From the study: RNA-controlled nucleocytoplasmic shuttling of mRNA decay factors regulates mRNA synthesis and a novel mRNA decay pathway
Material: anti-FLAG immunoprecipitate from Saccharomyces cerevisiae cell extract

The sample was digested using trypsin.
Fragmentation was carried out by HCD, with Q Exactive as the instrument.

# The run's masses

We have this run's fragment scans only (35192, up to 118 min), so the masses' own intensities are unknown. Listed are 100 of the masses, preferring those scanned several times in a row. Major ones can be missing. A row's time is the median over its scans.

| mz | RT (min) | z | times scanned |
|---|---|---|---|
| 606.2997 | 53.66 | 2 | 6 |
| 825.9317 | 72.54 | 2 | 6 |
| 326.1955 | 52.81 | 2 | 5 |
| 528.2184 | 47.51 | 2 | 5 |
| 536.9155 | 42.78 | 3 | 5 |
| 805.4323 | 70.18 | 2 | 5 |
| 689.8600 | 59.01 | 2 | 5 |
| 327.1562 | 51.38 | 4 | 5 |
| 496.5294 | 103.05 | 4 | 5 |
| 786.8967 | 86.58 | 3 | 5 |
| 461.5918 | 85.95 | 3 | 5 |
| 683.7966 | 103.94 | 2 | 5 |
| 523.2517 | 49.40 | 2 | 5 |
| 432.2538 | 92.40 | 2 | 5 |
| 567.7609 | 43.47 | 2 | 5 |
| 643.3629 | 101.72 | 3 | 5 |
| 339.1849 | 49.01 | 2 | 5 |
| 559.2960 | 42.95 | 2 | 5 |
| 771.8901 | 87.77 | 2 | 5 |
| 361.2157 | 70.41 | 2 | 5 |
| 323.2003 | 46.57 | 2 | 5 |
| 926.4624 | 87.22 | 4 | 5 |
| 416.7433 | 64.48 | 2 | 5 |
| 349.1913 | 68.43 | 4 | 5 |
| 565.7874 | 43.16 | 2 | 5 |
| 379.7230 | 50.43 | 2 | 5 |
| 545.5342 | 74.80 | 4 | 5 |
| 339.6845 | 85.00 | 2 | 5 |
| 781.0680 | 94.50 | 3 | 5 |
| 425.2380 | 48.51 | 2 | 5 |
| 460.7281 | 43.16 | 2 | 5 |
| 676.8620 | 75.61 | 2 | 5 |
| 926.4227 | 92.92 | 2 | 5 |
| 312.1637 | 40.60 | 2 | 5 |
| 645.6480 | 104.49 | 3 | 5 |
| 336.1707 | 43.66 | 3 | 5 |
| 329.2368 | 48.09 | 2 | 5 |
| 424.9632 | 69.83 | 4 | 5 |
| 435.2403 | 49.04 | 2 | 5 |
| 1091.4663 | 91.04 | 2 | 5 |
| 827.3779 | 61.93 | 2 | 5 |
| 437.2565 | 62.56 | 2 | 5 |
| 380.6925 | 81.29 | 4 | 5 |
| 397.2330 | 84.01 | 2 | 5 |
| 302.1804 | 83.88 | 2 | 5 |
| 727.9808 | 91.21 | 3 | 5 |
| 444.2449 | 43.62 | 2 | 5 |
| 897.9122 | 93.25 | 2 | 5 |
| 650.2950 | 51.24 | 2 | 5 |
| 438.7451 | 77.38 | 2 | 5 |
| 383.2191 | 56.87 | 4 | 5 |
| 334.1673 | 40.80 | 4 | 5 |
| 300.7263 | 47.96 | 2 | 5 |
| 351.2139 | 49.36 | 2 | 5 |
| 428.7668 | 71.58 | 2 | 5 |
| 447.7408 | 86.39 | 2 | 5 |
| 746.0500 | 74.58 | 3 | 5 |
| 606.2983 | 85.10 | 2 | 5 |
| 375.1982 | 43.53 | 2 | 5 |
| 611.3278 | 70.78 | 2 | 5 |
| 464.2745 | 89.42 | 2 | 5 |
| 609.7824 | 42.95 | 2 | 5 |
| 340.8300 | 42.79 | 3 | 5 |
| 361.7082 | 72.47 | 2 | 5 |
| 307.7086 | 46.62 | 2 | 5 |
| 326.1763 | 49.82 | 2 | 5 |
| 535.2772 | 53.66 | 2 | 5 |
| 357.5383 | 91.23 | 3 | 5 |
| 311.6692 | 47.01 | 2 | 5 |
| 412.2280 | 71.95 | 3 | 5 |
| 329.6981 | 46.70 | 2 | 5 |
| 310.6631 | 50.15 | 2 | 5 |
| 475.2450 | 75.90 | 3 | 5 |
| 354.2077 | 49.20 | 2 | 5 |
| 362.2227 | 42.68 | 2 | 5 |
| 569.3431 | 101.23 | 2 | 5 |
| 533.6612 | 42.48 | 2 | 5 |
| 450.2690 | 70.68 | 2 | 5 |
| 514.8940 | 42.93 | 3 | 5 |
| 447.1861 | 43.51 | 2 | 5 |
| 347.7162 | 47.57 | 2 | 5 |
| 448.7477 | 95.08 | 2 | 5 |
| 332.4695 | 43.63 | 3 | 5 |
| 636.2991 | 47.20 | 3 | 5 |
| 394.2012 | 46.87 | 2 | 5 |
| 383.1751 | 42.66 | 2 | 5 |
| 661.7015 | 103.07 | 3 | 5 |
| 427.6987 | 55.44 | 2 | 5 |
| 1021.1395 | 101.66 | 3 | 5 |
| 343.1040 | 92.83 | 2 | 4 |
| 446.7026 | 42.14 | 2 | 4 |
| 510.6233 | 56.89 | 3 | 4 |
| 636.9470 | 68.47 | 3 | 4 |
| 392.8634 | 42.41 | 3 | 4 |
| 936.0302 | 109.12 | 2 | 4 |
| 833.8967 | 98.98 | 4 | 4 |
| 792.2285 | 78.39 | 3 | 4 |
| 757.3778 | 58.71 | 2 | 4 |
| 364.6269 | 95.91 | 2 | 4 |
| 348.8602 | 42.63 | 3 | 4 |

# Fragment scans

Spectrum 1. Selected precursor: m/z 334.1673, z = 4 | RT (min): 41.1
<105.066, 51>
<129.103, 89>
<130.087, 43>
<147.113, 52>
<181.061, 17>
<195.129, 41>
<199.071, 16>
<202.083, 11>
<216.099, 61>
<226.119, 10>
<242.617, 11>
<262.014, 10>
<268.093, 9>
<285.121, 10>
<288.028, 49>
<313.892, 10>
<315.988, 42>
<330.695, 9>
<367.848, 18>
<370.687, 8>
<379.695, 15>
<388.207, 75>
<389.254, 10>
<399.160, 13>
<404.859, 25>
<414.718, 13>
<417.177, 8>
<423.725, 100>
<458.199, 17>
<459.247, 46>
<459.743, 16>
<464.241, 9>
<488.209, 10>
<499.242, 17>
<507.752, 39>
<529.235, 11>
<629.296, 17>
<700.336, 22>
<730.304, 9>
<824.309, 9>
What each peak is:
147.113: y1
389.254: y3
195.129: y3²⁺
330.695: y5²⁺
388.207: y6²⁺
423.725: y7²⁺
459.247: y8²⁺
216.099: b2
417.177: b4
488.209: b5
129.103: y1-H2O
130.087: y1-NH3
379.695: y6-NH3²⁺
414.718: y7-H2O²⁺
507.752: y9-NH3²⁺
199.071: b2-NH3
285.121: b3-H2O
399.160: b4-H2O
202.083: internal-SN
458.199: internal-ADRD
Ranked matches:
  SQSNAADRDNKK, confident
Protein: 5'-3' exoribonuclease 1 (XRN1, P22147)

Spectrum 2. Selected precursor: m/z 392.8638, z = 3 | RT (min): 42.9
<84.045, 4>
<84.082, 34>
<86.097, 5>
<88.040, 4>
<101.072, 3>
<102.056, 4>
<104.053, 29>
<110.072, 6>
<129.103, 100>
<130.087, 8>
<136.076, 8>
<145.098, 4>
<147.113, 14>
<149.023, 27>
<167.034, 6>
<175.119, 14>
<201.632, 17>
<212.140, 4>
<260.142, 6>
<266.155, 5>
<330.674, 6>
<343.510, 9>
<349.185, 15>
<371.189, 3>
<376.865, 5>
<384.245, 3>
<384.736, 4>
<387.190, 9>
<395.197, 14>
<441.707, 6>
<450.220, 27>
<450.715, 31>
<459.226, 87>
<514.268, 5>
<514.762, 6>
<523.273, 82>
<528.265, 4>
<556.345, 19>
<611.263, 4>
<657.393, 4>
What each peak is:
175.119: y1
201.632: y3²⁺
266.155: y4²⁺
330.674: y5²⁺
395.197: y6²⁺
459.226: y7²⁺
523.273: y8²⁺
349.185: y8³⁺
260.142: b2
384.245: y3-H2O
450.220: y7-H2O²⁺
450.715: y7-NH3²⁺
514.762: y8-NH3²⁺
387.190: prec-NH3³⁺
84.045: E-H2O immonium
84.082: K-NH3 immonium
101.072: Q immonium
102.056: E immonium
104.053: M immonium
Ranked matches:
  MKQEEEARR, confident
Protein: RNA polymerase-associated protein CTR9 (CTR9, P89105)

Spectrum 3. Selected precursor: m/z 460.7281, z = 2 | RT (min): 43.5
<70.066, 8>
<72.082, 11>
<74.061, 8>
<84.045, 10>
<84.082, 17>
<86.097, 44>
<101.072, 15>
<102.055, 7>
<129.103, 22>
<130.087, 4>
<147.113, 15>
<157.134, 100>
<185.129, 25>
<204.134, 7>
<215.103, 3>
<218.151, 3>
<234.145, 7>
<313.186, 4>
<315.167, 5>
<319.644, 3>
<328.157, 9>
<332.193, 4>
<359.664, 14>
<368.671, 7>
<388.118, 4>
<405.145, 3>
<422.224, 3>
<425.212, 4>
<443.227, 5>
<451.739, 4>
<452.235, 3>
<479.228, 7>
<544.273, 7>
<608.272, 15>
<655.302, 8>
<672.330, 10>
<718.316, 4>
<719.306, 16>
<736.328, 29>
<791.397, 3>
What each peak is:
147.113: y1
204.134: y2
332.193: y3
479.228: y4
608.272: y5
736.328: y6
368.671: y6²⁺
425.212: y7²⁺
185.129: b2
313.186: b3
129.103: y1-H2O
130.087: y1-NH3
315.167: y3-NH3
544.273: y5-CH4SO
672.330: y6-CH4SO
718.316: y6-H2O
719.306: y6-NH3
359.664: y6-H2O²⁺
157.134: a2
405.145: internal-QEM[Oxidation]
84.045: E-H2O immonium
84.082: K-NH3 immonium
86.097: L/I immonium
101.072: Q immonium
102.055: E immonium
Ranked matches:
  AIQEM[Oxidation]QGK, confident
Protein: Nuclear localization sequence-binding protein (NSR1, P27476)

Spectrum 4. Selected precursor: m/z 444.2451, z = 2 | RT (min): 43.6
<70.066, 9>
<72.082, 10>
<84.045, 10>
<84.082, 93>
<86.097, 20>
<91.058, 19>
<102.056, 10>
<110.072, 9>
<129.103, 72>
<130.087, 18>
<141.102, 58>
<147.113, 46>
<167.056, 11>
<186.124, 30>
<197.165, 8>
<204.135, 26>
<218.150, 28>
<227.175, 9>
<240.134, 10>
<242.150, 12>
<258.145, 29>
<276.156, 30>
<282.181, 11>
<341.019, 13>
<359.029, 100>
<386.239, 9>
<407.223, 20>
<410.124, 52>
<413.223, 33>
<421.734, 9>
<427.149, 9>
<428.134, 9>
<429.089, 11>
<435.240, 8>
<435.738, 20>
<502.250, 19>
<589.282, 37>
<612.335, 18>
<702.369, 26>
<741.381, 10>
What each peak is:
147.113: y1
276.156: y2
589.282: y5
702.369: y6
186.124: b2
612.335: b6
741.381: b7
129.103: y1-H2O
130.087: y1-NH3
258.145: y2-H2O
282.181: b3-NH3
435.240: prec-H2O²⁺
70.066: P immonium
84.045: E-H2O immonium
84.082: K-NH3 immonium
86.097: L/I immonium
102.056: E immonium
Ranked matches:
  KGLTPDEK, fairly confident
Protein: Protein translocation protein SEC63 (SEC63, P14906)

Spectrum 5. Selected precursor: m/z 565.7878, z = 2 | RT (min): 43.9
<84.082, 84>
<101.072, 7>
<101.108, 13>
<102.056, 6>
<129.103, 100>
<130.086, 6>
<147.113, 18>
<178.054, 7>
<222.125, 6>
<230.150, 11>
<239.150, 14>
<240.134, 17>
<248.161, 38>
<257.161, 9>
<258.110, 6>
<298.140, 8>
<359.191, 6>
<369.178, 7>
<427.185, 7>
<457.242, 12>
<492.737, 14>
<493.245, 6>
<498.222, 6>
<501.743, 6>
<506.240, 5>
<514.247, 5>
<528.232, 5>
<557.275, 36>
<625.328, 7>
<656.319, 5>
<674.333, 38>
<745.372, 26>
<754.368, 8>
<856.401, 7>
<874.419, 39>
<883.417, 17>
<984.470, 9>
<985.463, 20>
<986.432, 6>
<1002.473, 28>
What each peak is:
147.113: y1
248.161: y2
506.240: y4
674.333: y6
745.372: y7
874.419: y8
1002.473: y9
501.743: y9²⁺
257.161: b2
457.242: b4
625.328: b6
754.368: b7
883.417: b8
984.470: b9
492.737: b9²⁺
129.103: y1-H2O
130.086: y1-NH3
230.150: y2-H2O
359.191: y3-H2O
656.319: y6-H2O
856.401: y8-H2O
985.463: y9-NH3
239.150: b2-H2O
240.134: b2-NH3
369.178: b3-NH3
101.108: a1
557.275: prec-NH3²⁺
258.110: internal-QE
298.140: internal-EAP
427.185: internal-PAEE
528.232: internal-PAEET
84.082: K-NH3 immonium
101.072: Q immonium
102.056: E immonium
Ranked matches:
  KQEAPAEETK, confident
Protein: Dihydrolipoyllysine-residue acetyltransferase component of pyruvate dehydrogenase complex, mitochondrial (LAT1, P12695)

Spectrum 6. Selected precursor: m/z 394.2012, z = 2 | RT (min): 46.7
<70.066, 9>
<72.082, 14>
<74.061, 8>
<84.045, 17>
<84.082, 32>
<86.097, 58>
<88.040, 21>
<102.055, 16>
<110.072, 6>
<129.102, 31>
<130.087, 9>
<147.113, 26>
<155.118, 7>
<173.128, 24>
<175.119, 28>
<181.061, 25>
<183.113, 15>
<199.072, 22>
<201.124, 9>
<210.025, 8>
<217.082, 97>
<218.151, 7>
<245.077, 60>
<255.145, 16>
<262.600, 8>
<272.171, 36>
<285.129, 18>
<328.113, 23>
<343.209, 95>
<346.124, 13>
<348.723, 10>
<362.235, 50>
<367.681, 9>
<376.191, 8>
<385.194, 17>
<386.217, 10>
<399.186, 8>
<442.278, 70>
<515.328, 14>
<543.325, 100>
What each peak is:
175.119: y1
272.171: y2
343.209: y3
442.278: y4
543.325: y5
245.077: b2
346.124: b3
255.145: y2-NH3
328.113: b3-H2O
88.040: a1
217.082: a2
385.194: prec-H2O²⁺
173.128: internal-TV-CO
183.113: internal-TV-H2O
201.124: internal-TV
70.066: P immonium
72.082: V immonium
74.061: T immonium
84.045: E-H2O immonium
102.055: E immonium
Ranked matches:
  DETVAPR, confident
Protein: Elongation factor 3A (YEF3, P16521)

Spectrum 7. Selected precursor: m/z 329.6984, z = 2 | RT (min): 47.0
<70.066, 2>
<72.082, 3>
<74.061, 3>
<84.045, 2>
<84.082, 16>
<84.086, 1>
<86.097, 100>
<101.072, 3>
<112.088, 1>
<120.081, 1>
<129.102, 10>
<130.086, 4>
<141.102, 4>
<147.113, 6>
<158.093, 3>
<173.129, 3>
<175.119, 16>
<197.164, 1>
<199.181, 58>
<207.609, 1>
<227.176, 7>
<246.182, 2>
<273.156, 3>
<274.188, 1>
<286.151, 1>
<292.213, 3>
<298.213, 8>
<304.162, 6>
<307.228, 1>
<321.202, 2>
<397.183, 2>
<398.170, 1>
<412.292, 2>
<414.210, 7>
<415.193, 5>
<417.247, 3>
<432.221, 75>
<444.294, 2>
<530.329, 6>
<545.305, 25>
What each peak is:
147.113: y1
246.182: y2
417.247: y4
545.305: y6
273.156: y6²⁺
129.102: y1-H2O
130.086: y1-NH3
72.082: V immonium
84.082: K-NH3 immonium
86.097: L/I immonium
Ranked matches:
  IAGGNVK, fairly confident
Protein: T-complex protein 1 subunit alpha (TCP1, P12612)

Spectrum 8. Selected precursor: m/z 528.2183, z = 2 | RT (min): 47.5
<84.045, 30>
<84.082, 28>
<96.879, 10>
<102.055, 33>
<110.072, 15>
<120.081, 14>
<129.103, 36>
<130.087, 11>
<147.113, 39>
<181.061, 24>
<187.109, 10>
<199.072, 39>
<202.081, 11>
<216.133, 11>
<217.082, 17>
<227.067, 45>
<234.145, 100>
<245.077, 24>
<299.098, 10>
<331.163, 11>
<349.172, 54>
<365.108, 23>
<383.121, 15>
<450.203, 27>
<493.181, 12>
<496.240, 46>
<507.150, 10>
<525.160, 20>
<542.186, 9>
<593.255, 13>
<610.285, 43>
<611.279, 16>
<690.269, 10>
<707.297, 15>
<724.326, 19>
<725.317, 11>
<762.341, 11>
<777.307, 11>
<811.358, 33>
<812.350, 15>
What each peak is:
147.113: y1
234.145: y2
349.172: y3
496.240: y4
610.285: y5
724.326: y6
811.358: y7
245.077: b2
129.103: y1-H2O
130.087: y1-NH3
216.133: y2-H2O
331.163: y3-H2O
593.255: y5-NH3
707.297: y6-NH3
227.067: b2-H2O
542.186: b5-H2O
102.055: a1
217.082: a2
202.081: internal-SN
84.045: E-H2O immonium
84.082: K-NH3 immonium
120.081: F immonium
Ranked matches:
  EDSNNFDSK, confident
Protein: RNA polymerase-associated protein RTF1 (RTF1, P53064)

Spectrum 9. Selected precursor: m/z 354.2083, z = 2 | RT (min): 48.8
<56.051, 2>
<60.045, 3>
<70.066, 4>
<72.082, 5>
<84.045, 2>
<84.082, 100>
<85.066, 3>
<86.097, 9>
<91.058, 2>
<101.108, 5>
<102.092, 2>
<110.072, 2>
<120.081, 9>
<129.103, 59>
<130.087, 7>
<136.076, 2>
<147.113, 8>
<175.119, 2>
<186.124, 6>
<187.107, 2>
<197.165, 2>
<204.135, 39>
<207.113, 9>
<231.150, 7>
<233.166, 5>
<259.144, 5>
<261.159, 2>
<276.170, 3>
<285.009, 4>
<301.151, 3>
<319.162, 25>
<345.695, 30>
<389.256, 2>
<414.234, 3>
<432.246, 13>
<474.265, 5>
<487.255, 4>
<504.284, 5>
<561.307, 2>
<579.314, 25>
What each peak is:
147.113: y1
204.135: y2
261.159: y3
187.107: b2
504.284: b5
561.307: b6
129.103: y1-H2O
130.087: y1-NH3
186.124: y2-H2O
345.695: prec-NH3²⁺
60.045: S immonium
72.082: V immonium
84.082: K-NH3 immonium
86.097: L/I immonium
101.108: K immonium
120.081: F immonium
Ranked matches:
  VSIFGGK, fairly confident
Protein: Glycogen phosphorylase (GPH1, P06738)

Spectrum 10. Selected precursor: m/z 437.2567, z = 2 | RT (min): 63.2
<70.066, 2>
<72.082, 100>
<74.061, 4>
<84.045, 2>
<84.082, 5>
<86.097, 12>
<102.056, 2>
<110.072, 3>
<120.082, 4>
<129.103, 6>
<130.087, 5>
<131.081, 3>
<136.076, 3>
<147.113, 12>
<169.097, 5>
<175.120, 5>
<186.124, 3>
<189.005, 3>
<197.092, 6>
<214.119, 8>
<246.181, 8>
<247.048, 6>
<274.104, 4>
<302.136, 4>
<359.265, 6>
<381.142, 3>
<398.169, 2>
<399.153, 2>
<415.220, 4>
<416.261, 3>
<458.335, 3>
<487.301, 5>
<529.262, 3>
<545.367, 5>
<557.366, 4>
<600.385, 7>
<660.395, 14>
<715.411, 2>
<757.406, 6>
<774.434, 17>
What each peak is:
147.113: y1
246.181: y2
359.265: y3
458.335: y4
545.367: y5
660.395: y6
774.434: y7
214.119: b2
129.103: y1-H2O
130.087: y1-NH3
757.406: y7-NH3
197.092: b2-NH3
398.169: b4-H2O
399.153: b4-NH3
186.124: a2
302.136: internal-DSV
415.220: internal-DSVL
72.082: V immonium
84.082: K-NH3 immonium
86.097: L/I immonium
Ranked matches:
  VNDSVLVK, confident
Protein: Ribosome biogenesis protein MAK21 (MAK21, Q12176)

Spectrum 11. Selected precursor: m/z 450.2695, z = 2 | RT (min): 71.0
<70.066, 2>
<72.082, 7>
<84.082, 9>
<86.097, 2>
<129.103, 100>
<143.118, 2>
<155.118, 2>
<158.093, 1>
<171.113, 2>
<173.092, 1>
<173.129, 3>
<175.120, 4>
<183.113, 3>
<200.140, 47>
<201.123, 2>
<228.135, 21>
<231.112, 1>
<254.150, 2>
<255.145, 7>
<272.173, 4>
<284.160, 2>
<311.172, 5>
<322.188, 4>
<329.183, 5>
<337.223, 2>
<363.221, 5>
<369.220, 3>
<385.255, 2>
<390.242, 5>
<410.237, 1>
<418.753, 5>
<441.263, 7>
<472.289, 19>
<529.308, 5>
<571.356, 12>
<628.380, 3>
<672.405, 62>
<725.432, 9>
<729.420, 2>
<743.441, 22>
What each peak is:
175.120: y1
272.173: y2
385.255: y3
472.289: y4
571.356: y5
672.405: y6
743.441: y7
228.135: b2
329.183: b3
725.432: b7
158.093: y1-NH3
255.145: y2-NH3
363.221: y7-H2O²⁺
311.172: b3-H2O
410.237: b4-H2O
129.103: a1
200.140: a2
441.263: prec-H2O²⁺
173.092: internal-AT
173.129: internal-TV-CO
183.113: internal-TV-H2O
201.123: internal-TV
70.066: P immonium
72.082: V immonium
86.097: L/I immonium
Ranked matches:
  [Carbamidomethyl]-VATVSLPR, leaning
Protein: Trypsin (P00761, Sus scrofa), a common contaminant, if the peptide is right

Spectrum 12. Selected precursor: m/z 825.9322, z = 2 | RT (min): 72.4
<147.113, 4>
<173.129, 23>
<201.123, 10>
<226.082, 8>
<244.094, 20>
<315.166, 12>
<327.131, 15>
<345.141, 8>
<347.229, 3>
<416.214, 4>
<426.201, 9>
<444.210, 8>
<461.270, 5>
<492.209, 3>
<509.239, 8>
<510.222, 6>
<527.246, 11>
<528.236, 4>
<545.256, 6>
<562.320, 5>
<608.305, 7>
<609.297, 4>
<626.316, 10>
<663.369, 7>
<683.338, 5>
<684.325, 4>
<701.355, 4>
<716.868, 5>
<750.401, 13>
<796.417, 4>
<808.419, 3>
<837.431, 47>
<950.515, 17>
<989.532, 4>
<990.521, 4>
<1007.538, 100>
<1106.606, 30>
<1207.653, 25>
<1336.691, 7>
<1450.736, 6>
What each peak is:
147.113: y1
347.229: y3
461.270: y4
562.320: y5
663.369: y6
750.401: y7
837.431: y8
950.515: y9
1007.538: y10
1106.606: y11
1207.653: y12
1336.691: y13
1450.736: y14
201.123: b2
315.166: b3
444.210: b4
545.256: b5
989.532: y10-H2O
716.868: y14-H2O²⁺
426.201: b4-H2O
527.246: b5-H2O
626.316: b6-H2O
683.338: b7-H2O
684.325: b7-NH3
796.417: b8-H2O
173.129: a2
416.214: a4
226.082: internal-NE-H2O
244.094: internal-NE
327.131: internal-NET-H2O
345.141: internal-NET
Ranked matches:
  SINETVGLSSTTNTVK, confident
Protein: m7GpppN-mRNA hydrolase (DCP2, P53550)

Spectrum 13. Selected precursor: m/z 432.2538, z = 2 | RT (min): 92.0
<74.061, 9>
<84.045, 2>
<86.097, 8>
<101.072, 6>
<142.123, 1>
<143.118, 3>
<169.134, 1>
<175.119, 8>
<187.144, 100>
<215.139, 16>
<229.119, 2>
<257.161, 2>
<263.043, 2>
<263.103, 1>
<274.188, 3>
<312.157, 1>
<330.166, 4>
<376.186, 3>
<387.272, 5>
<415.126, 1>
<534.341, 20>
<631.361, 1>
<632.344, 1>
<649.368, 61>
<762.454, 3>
What each peak is:
175.119: y1
274.188: y2
387.272: y3
534.341: y4
649.368: y5
762.454: y6
215.139: b2
330.166: b3
257.161: y2-NH3
631.361: y5-H2O
632.344: y5-NH3
312.157: b3-H2O
74.061: a1
187.144: a2
229.119: internal-LD
263.103: internal-DF
376.186: internal-LDF
86.097: L/I immonium
Ranked matches:
  TLDFLVR, confident
Protein: Low-affinity Fe(2+) transport protein (FET4, P40988)

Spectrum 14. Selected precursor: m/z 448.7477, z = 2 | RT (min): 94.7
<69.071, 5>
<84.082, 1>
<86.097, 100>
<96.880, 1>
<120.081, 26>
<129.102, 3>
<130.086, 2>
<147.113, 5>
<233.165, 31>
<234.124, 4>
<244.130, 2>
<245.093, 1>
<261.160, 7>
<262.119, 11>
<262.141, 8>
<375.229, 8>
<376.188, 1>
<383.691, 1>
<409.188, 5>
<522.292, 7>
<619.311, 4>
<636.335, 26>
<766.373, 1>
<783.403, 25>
What each peak is:
147.113: y1
262.141: y2
375.229: y3
522.292: y4
636.335: y5
783.403: y6
261.160: b2
129.102: y1-H2O
130.086: y1-NH3
244.130: y2-H2O
619.311: y5-NH3
766.373: y6-NH3
383.691: y6-NH3²⁺
233.165: a2
234.124: internal-FN-CO
262.119: internal-FN
376.188: internal-FLD
409.188: internal-FNF
84.082: K-NH3 immonium
86.097: L/I immonium
120.081: F immonium
Ranked matches:
  IFNFLDK, confident
Protein: Deadenylation-dependent mRNA-decapping factor PAT1 (PAT1, P25644)

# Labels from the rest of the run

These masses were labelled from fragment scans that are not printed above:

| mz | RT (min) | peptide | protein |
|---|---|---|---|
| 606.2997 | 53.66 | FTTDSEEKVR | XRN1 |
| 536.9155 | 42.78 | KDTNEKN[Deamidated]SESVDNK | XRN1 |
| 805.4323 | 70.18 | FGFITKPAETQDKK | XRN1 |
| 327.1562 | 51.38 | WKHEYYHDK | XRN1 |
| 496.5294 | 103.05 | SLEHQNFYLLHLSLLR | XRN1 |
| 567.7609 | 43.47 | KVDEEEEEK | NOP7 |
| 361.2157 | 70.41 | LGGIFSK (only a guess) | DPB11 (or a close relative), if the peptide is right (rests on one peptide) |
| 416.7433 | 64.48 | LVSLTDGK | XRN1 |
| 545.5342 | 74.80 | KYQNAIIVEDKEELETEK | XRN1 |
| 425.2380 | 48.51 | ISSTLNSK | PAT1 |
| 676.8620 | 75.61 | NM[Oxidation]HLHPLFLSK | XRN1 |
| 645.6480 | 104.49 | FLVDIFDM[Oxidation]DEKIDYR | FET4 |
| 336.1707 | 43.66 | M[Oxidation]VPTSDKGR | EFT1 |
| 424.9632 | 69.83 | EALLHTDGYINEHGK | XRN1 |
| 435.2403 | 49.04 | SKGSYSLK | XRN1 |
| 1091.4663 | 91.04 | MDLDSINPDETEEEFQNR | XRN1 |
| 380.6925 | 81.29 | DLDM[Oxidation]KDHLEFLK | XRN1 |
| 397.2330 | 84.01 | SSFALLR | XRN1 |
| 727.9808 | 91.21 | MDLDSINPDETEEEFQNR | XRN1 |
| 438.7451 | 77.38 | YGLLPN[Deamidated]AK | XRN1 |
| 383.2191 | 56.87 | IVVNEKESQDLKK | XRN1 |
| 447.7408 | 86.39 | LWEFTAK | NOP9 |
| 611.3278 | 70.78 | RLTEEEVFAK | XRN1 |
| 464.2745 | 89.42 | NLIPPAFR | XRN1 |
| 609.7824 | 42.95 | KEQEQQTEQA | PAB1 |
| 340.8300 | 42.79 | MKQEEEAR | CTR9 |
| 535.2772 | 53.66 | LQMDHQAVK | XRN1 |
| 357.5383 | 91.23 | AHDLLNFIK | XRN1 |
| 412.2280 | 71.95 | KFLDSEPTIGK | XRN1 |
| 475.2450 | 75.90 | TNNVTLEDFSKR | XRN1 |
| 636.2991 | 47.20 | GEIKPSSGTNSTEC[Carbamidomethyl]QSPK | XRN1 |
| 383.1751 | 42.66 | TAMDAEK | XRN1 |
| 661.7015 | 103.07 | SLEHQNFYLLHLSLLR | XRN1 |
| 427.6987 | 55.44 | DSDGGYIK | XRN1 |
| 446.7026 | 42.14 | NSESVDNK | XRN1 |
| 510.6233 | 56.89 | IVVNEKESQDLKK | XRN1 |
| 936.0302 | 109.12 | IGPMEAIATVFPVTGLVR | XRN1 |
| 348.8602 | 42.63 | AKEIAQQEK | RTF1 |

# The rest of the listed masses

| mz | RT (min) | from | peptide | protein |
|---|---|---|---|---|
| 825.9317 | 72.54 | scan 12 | SINETVGLSSTTNTVK | DCP2 |
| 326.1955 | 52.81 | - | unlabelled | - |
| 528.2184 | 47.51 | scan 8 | EDSNNFDSK | RTF1 |
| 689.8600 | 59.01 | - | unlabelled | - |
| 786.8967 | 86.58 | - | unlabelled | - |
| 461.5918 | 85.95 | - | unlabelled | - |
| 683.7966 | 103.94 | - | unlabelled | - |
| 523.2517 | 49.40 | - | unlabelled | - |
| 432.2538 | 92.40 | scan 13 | TLDFLVR | FET4 |
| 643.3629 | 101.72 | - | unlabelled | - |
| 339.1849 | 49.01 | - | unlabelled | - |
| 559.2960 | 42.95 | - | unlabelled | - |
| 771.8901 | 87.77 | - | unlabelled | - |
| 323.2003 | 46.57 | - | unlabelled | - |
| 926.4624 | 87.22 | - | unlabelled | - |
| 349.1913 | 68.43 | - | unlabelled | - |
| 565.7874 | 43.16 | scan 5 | KQEAPAEETK | LAT1 |
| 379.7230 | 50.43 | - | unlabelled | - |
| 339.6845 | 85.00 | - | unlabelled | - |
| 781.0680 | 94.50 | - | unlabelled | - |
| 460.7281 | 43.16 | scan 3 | AIQEM[Oxidation]QGK | NSR1 |
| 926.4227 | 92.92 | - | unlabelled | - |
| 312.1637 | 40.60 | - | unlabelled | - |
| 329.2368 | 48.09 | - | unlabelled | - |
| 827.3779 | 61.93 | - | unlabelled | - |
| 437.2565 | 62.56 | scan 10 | VNDSVLVK | MAK21 |
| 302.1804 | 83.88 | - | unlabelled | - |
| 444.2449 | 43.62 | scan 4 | KGLTPDEK | SEC63 |
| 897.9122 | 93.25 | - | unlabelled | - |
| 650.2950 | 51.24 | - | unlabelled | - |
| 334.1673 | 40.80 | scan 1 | SQSNAADRDNKK | XRN1 |
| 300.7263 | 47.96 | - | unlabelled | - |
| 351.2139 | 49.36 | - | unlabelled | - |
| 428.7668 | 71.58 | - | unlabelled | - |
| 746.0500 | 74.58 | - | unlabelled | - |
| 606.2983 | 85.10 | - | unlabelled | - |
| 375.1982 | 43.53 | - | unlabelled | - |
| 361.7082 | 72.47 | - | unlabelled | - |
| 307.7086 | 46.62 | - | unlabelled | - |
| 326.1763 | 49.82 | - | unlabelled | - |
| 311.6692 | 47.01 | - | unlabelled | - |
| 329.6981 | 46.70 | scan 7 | IAGGNVK | TCP1 |
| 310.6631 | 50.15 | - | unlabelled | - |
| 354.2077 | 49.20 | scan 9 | VSIFGGK | GPH1 |
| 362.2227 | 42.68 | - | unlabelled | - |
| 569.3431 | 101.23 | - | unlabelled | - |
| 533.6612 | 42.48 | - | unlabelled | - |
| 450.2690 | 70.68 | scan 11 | [Carbamidomethyl]-VATVSLPR (uncertain) | Trypsin (P00761) of Sus scrofa, a contaminant, if the peptide is right |
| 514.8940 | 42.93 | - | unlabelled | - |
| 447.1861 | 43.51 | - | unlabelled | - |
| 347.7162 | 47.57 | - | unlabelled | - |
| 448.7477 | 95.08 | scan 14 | IFNFLDK | PAT1 |
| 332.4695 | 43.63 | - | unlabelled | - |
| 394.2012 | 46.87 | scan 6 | DETVAPR | YEF3 |
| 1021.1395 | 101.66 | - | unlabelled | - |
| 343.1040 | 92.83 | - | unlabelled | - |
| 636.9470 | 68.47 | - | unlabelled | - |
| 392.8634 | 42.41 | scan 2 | MKQEEEARR | CTR9 |
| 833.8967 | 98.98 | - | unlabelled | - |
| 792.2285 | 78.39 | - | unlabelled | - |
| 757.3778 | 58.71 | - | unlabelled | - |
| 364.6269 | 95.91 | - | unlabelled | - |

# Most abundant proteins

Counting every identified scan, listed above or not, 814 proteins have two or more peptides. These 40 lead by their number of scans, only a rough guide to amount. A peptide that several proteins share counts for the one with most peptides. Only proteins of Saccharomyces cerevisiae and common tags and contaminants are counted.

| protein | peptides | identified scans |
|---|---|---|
| 5'-3' exoribonuclease 1 (XRN1, P22147) | 253 | 1943 |
| Trypsin (P00761, Sus scrofa), a common contaminant | 36 | 291 |
| RNA polymerase-associated protein RTF1 (RTF1, P53064) | 48 | 285 |
| m7GpppN-mRNA hydrolase (DCP2, P53550) | 73 | 260 |
| RNA polymerase-associated protein CTR9 (CTR9, P89105) | 75 | 244 |
| Deadenylation-dependent mRNA-decapping factor PAT1 (PAT1, P25644) | 57 | 198 |
| Heat shock protein SSA2 (SSA2, P10592) | 56 | 181 |
| Elongation factor 2 (EFT1, P32324) | 61 | 179 |
| Pyruvate kinase 1 (CDC19, P00549) | 47 | 163 |
| Elongation factor 3A (YEF3, P16521) | 67 | 161 |
| Pyruvate decarboxylase isozyme 1 (PDC1, P06169) | 29 | 139 |
| Elongation factor 1-alpha (TEF1, P02994) | 28 | 135 |
| Ribosome-associated molecular chaperone SSB2 (SSB2, P40150) | 44 | 128 |
| Polyadenylate-binding protein, cytoplasmic and nuclear (PAB1, P04147) | 43 | 127 |
| Enhancer of mRNA-decapping protein 3 (EDC3, P39998) | 32 | 114 |
| Transposon Ty1-PR1 Gag-Pol polyprotein (TY1B-PR1, P0C2I9) (or a close relative) | 60 | 113 |
| Low-affinity Fe(2+) transport protein (FET4, P40988) | 31 | 106 |
| Eukaryotic translation initiation factor 2A (YGR054W, P53235) | 36 | 105 |
| Keratin, type II cytoskeletal 1 (KRT1, P04264, Homo sapiens), a common contaminant | 42 | 100 |
| Plasma membrane ATPase 1 (PMA1, P05030) | 37 | 100 |
| RNA polymerase-associated protein LEO1 (LEO1, P38439) | 32 | 99 |
| Sister chromatid cohesion protein PDS5 (PDS5, Q04264) | 57 | 96 |
| Keratin, type II cytoskeletal 2 epidermal (KRT2, P35908, Homo sapiens), a common contaminant | 50 | 95 |
| Inosine-5'-monophosphate dehydrogenase 3 (IMD3, P50095) | 26 | 89 |
| Keratin, type I cytoskeletal 10 (KRT10, P13645, Homo sapiens), a common contaminant | 41 | 88 |
| RNA polymerase II-associated protein 1 (PAF1, P38351) | 25 | 82 |
| ATP-dependent molecular chaperone HSC82 (HSC82, P15108) | 37 | 81 |
| Enolase 2 (ENO2, P00925) | 27 | 77 |
| ATP-dependent helicase NAM7 (NAM7, P30771) | 48 | 76 |
| ATP-dependent 6-phosphofructokinase subunit alpha (PFK1, P16861) | 47 | 75 |
| V-type proton ATPase catalytic subunit A (VMA1, P17255) | 43 | 73 |
| Putative proline--tRNA ligase YHR020W (YHR020W, P38708) | 37 | 73 |
| ATP-dependent RNA helicase DED1 (DED1, P06634) | 28 | 72 |
| Heat shock protein homolog SSE1 (SSE1, P32589) | 36 | 70 |
| Keratin, type I cytoskeletal 9 (KRT9, P35527, Homo sapiens), a common contaminant | 28 | 67 |
| Importin subunit beta-4 (KAP123, P40069) | 41 | 66 |
| ATP-dependent RNA helicase DBP2 (DBP2, P24783) | 33 | 64 |
| Nucleolar protein 12 (NOP12, Q08208) | 32 | 64 |
| ATP-dependent 6-phosphofructokinase subunit beta (PFK2, P16862) | 33 | 62 |
| Nuclear localization sequence-binding protein (NSR1, P27476) | 23 | 62 |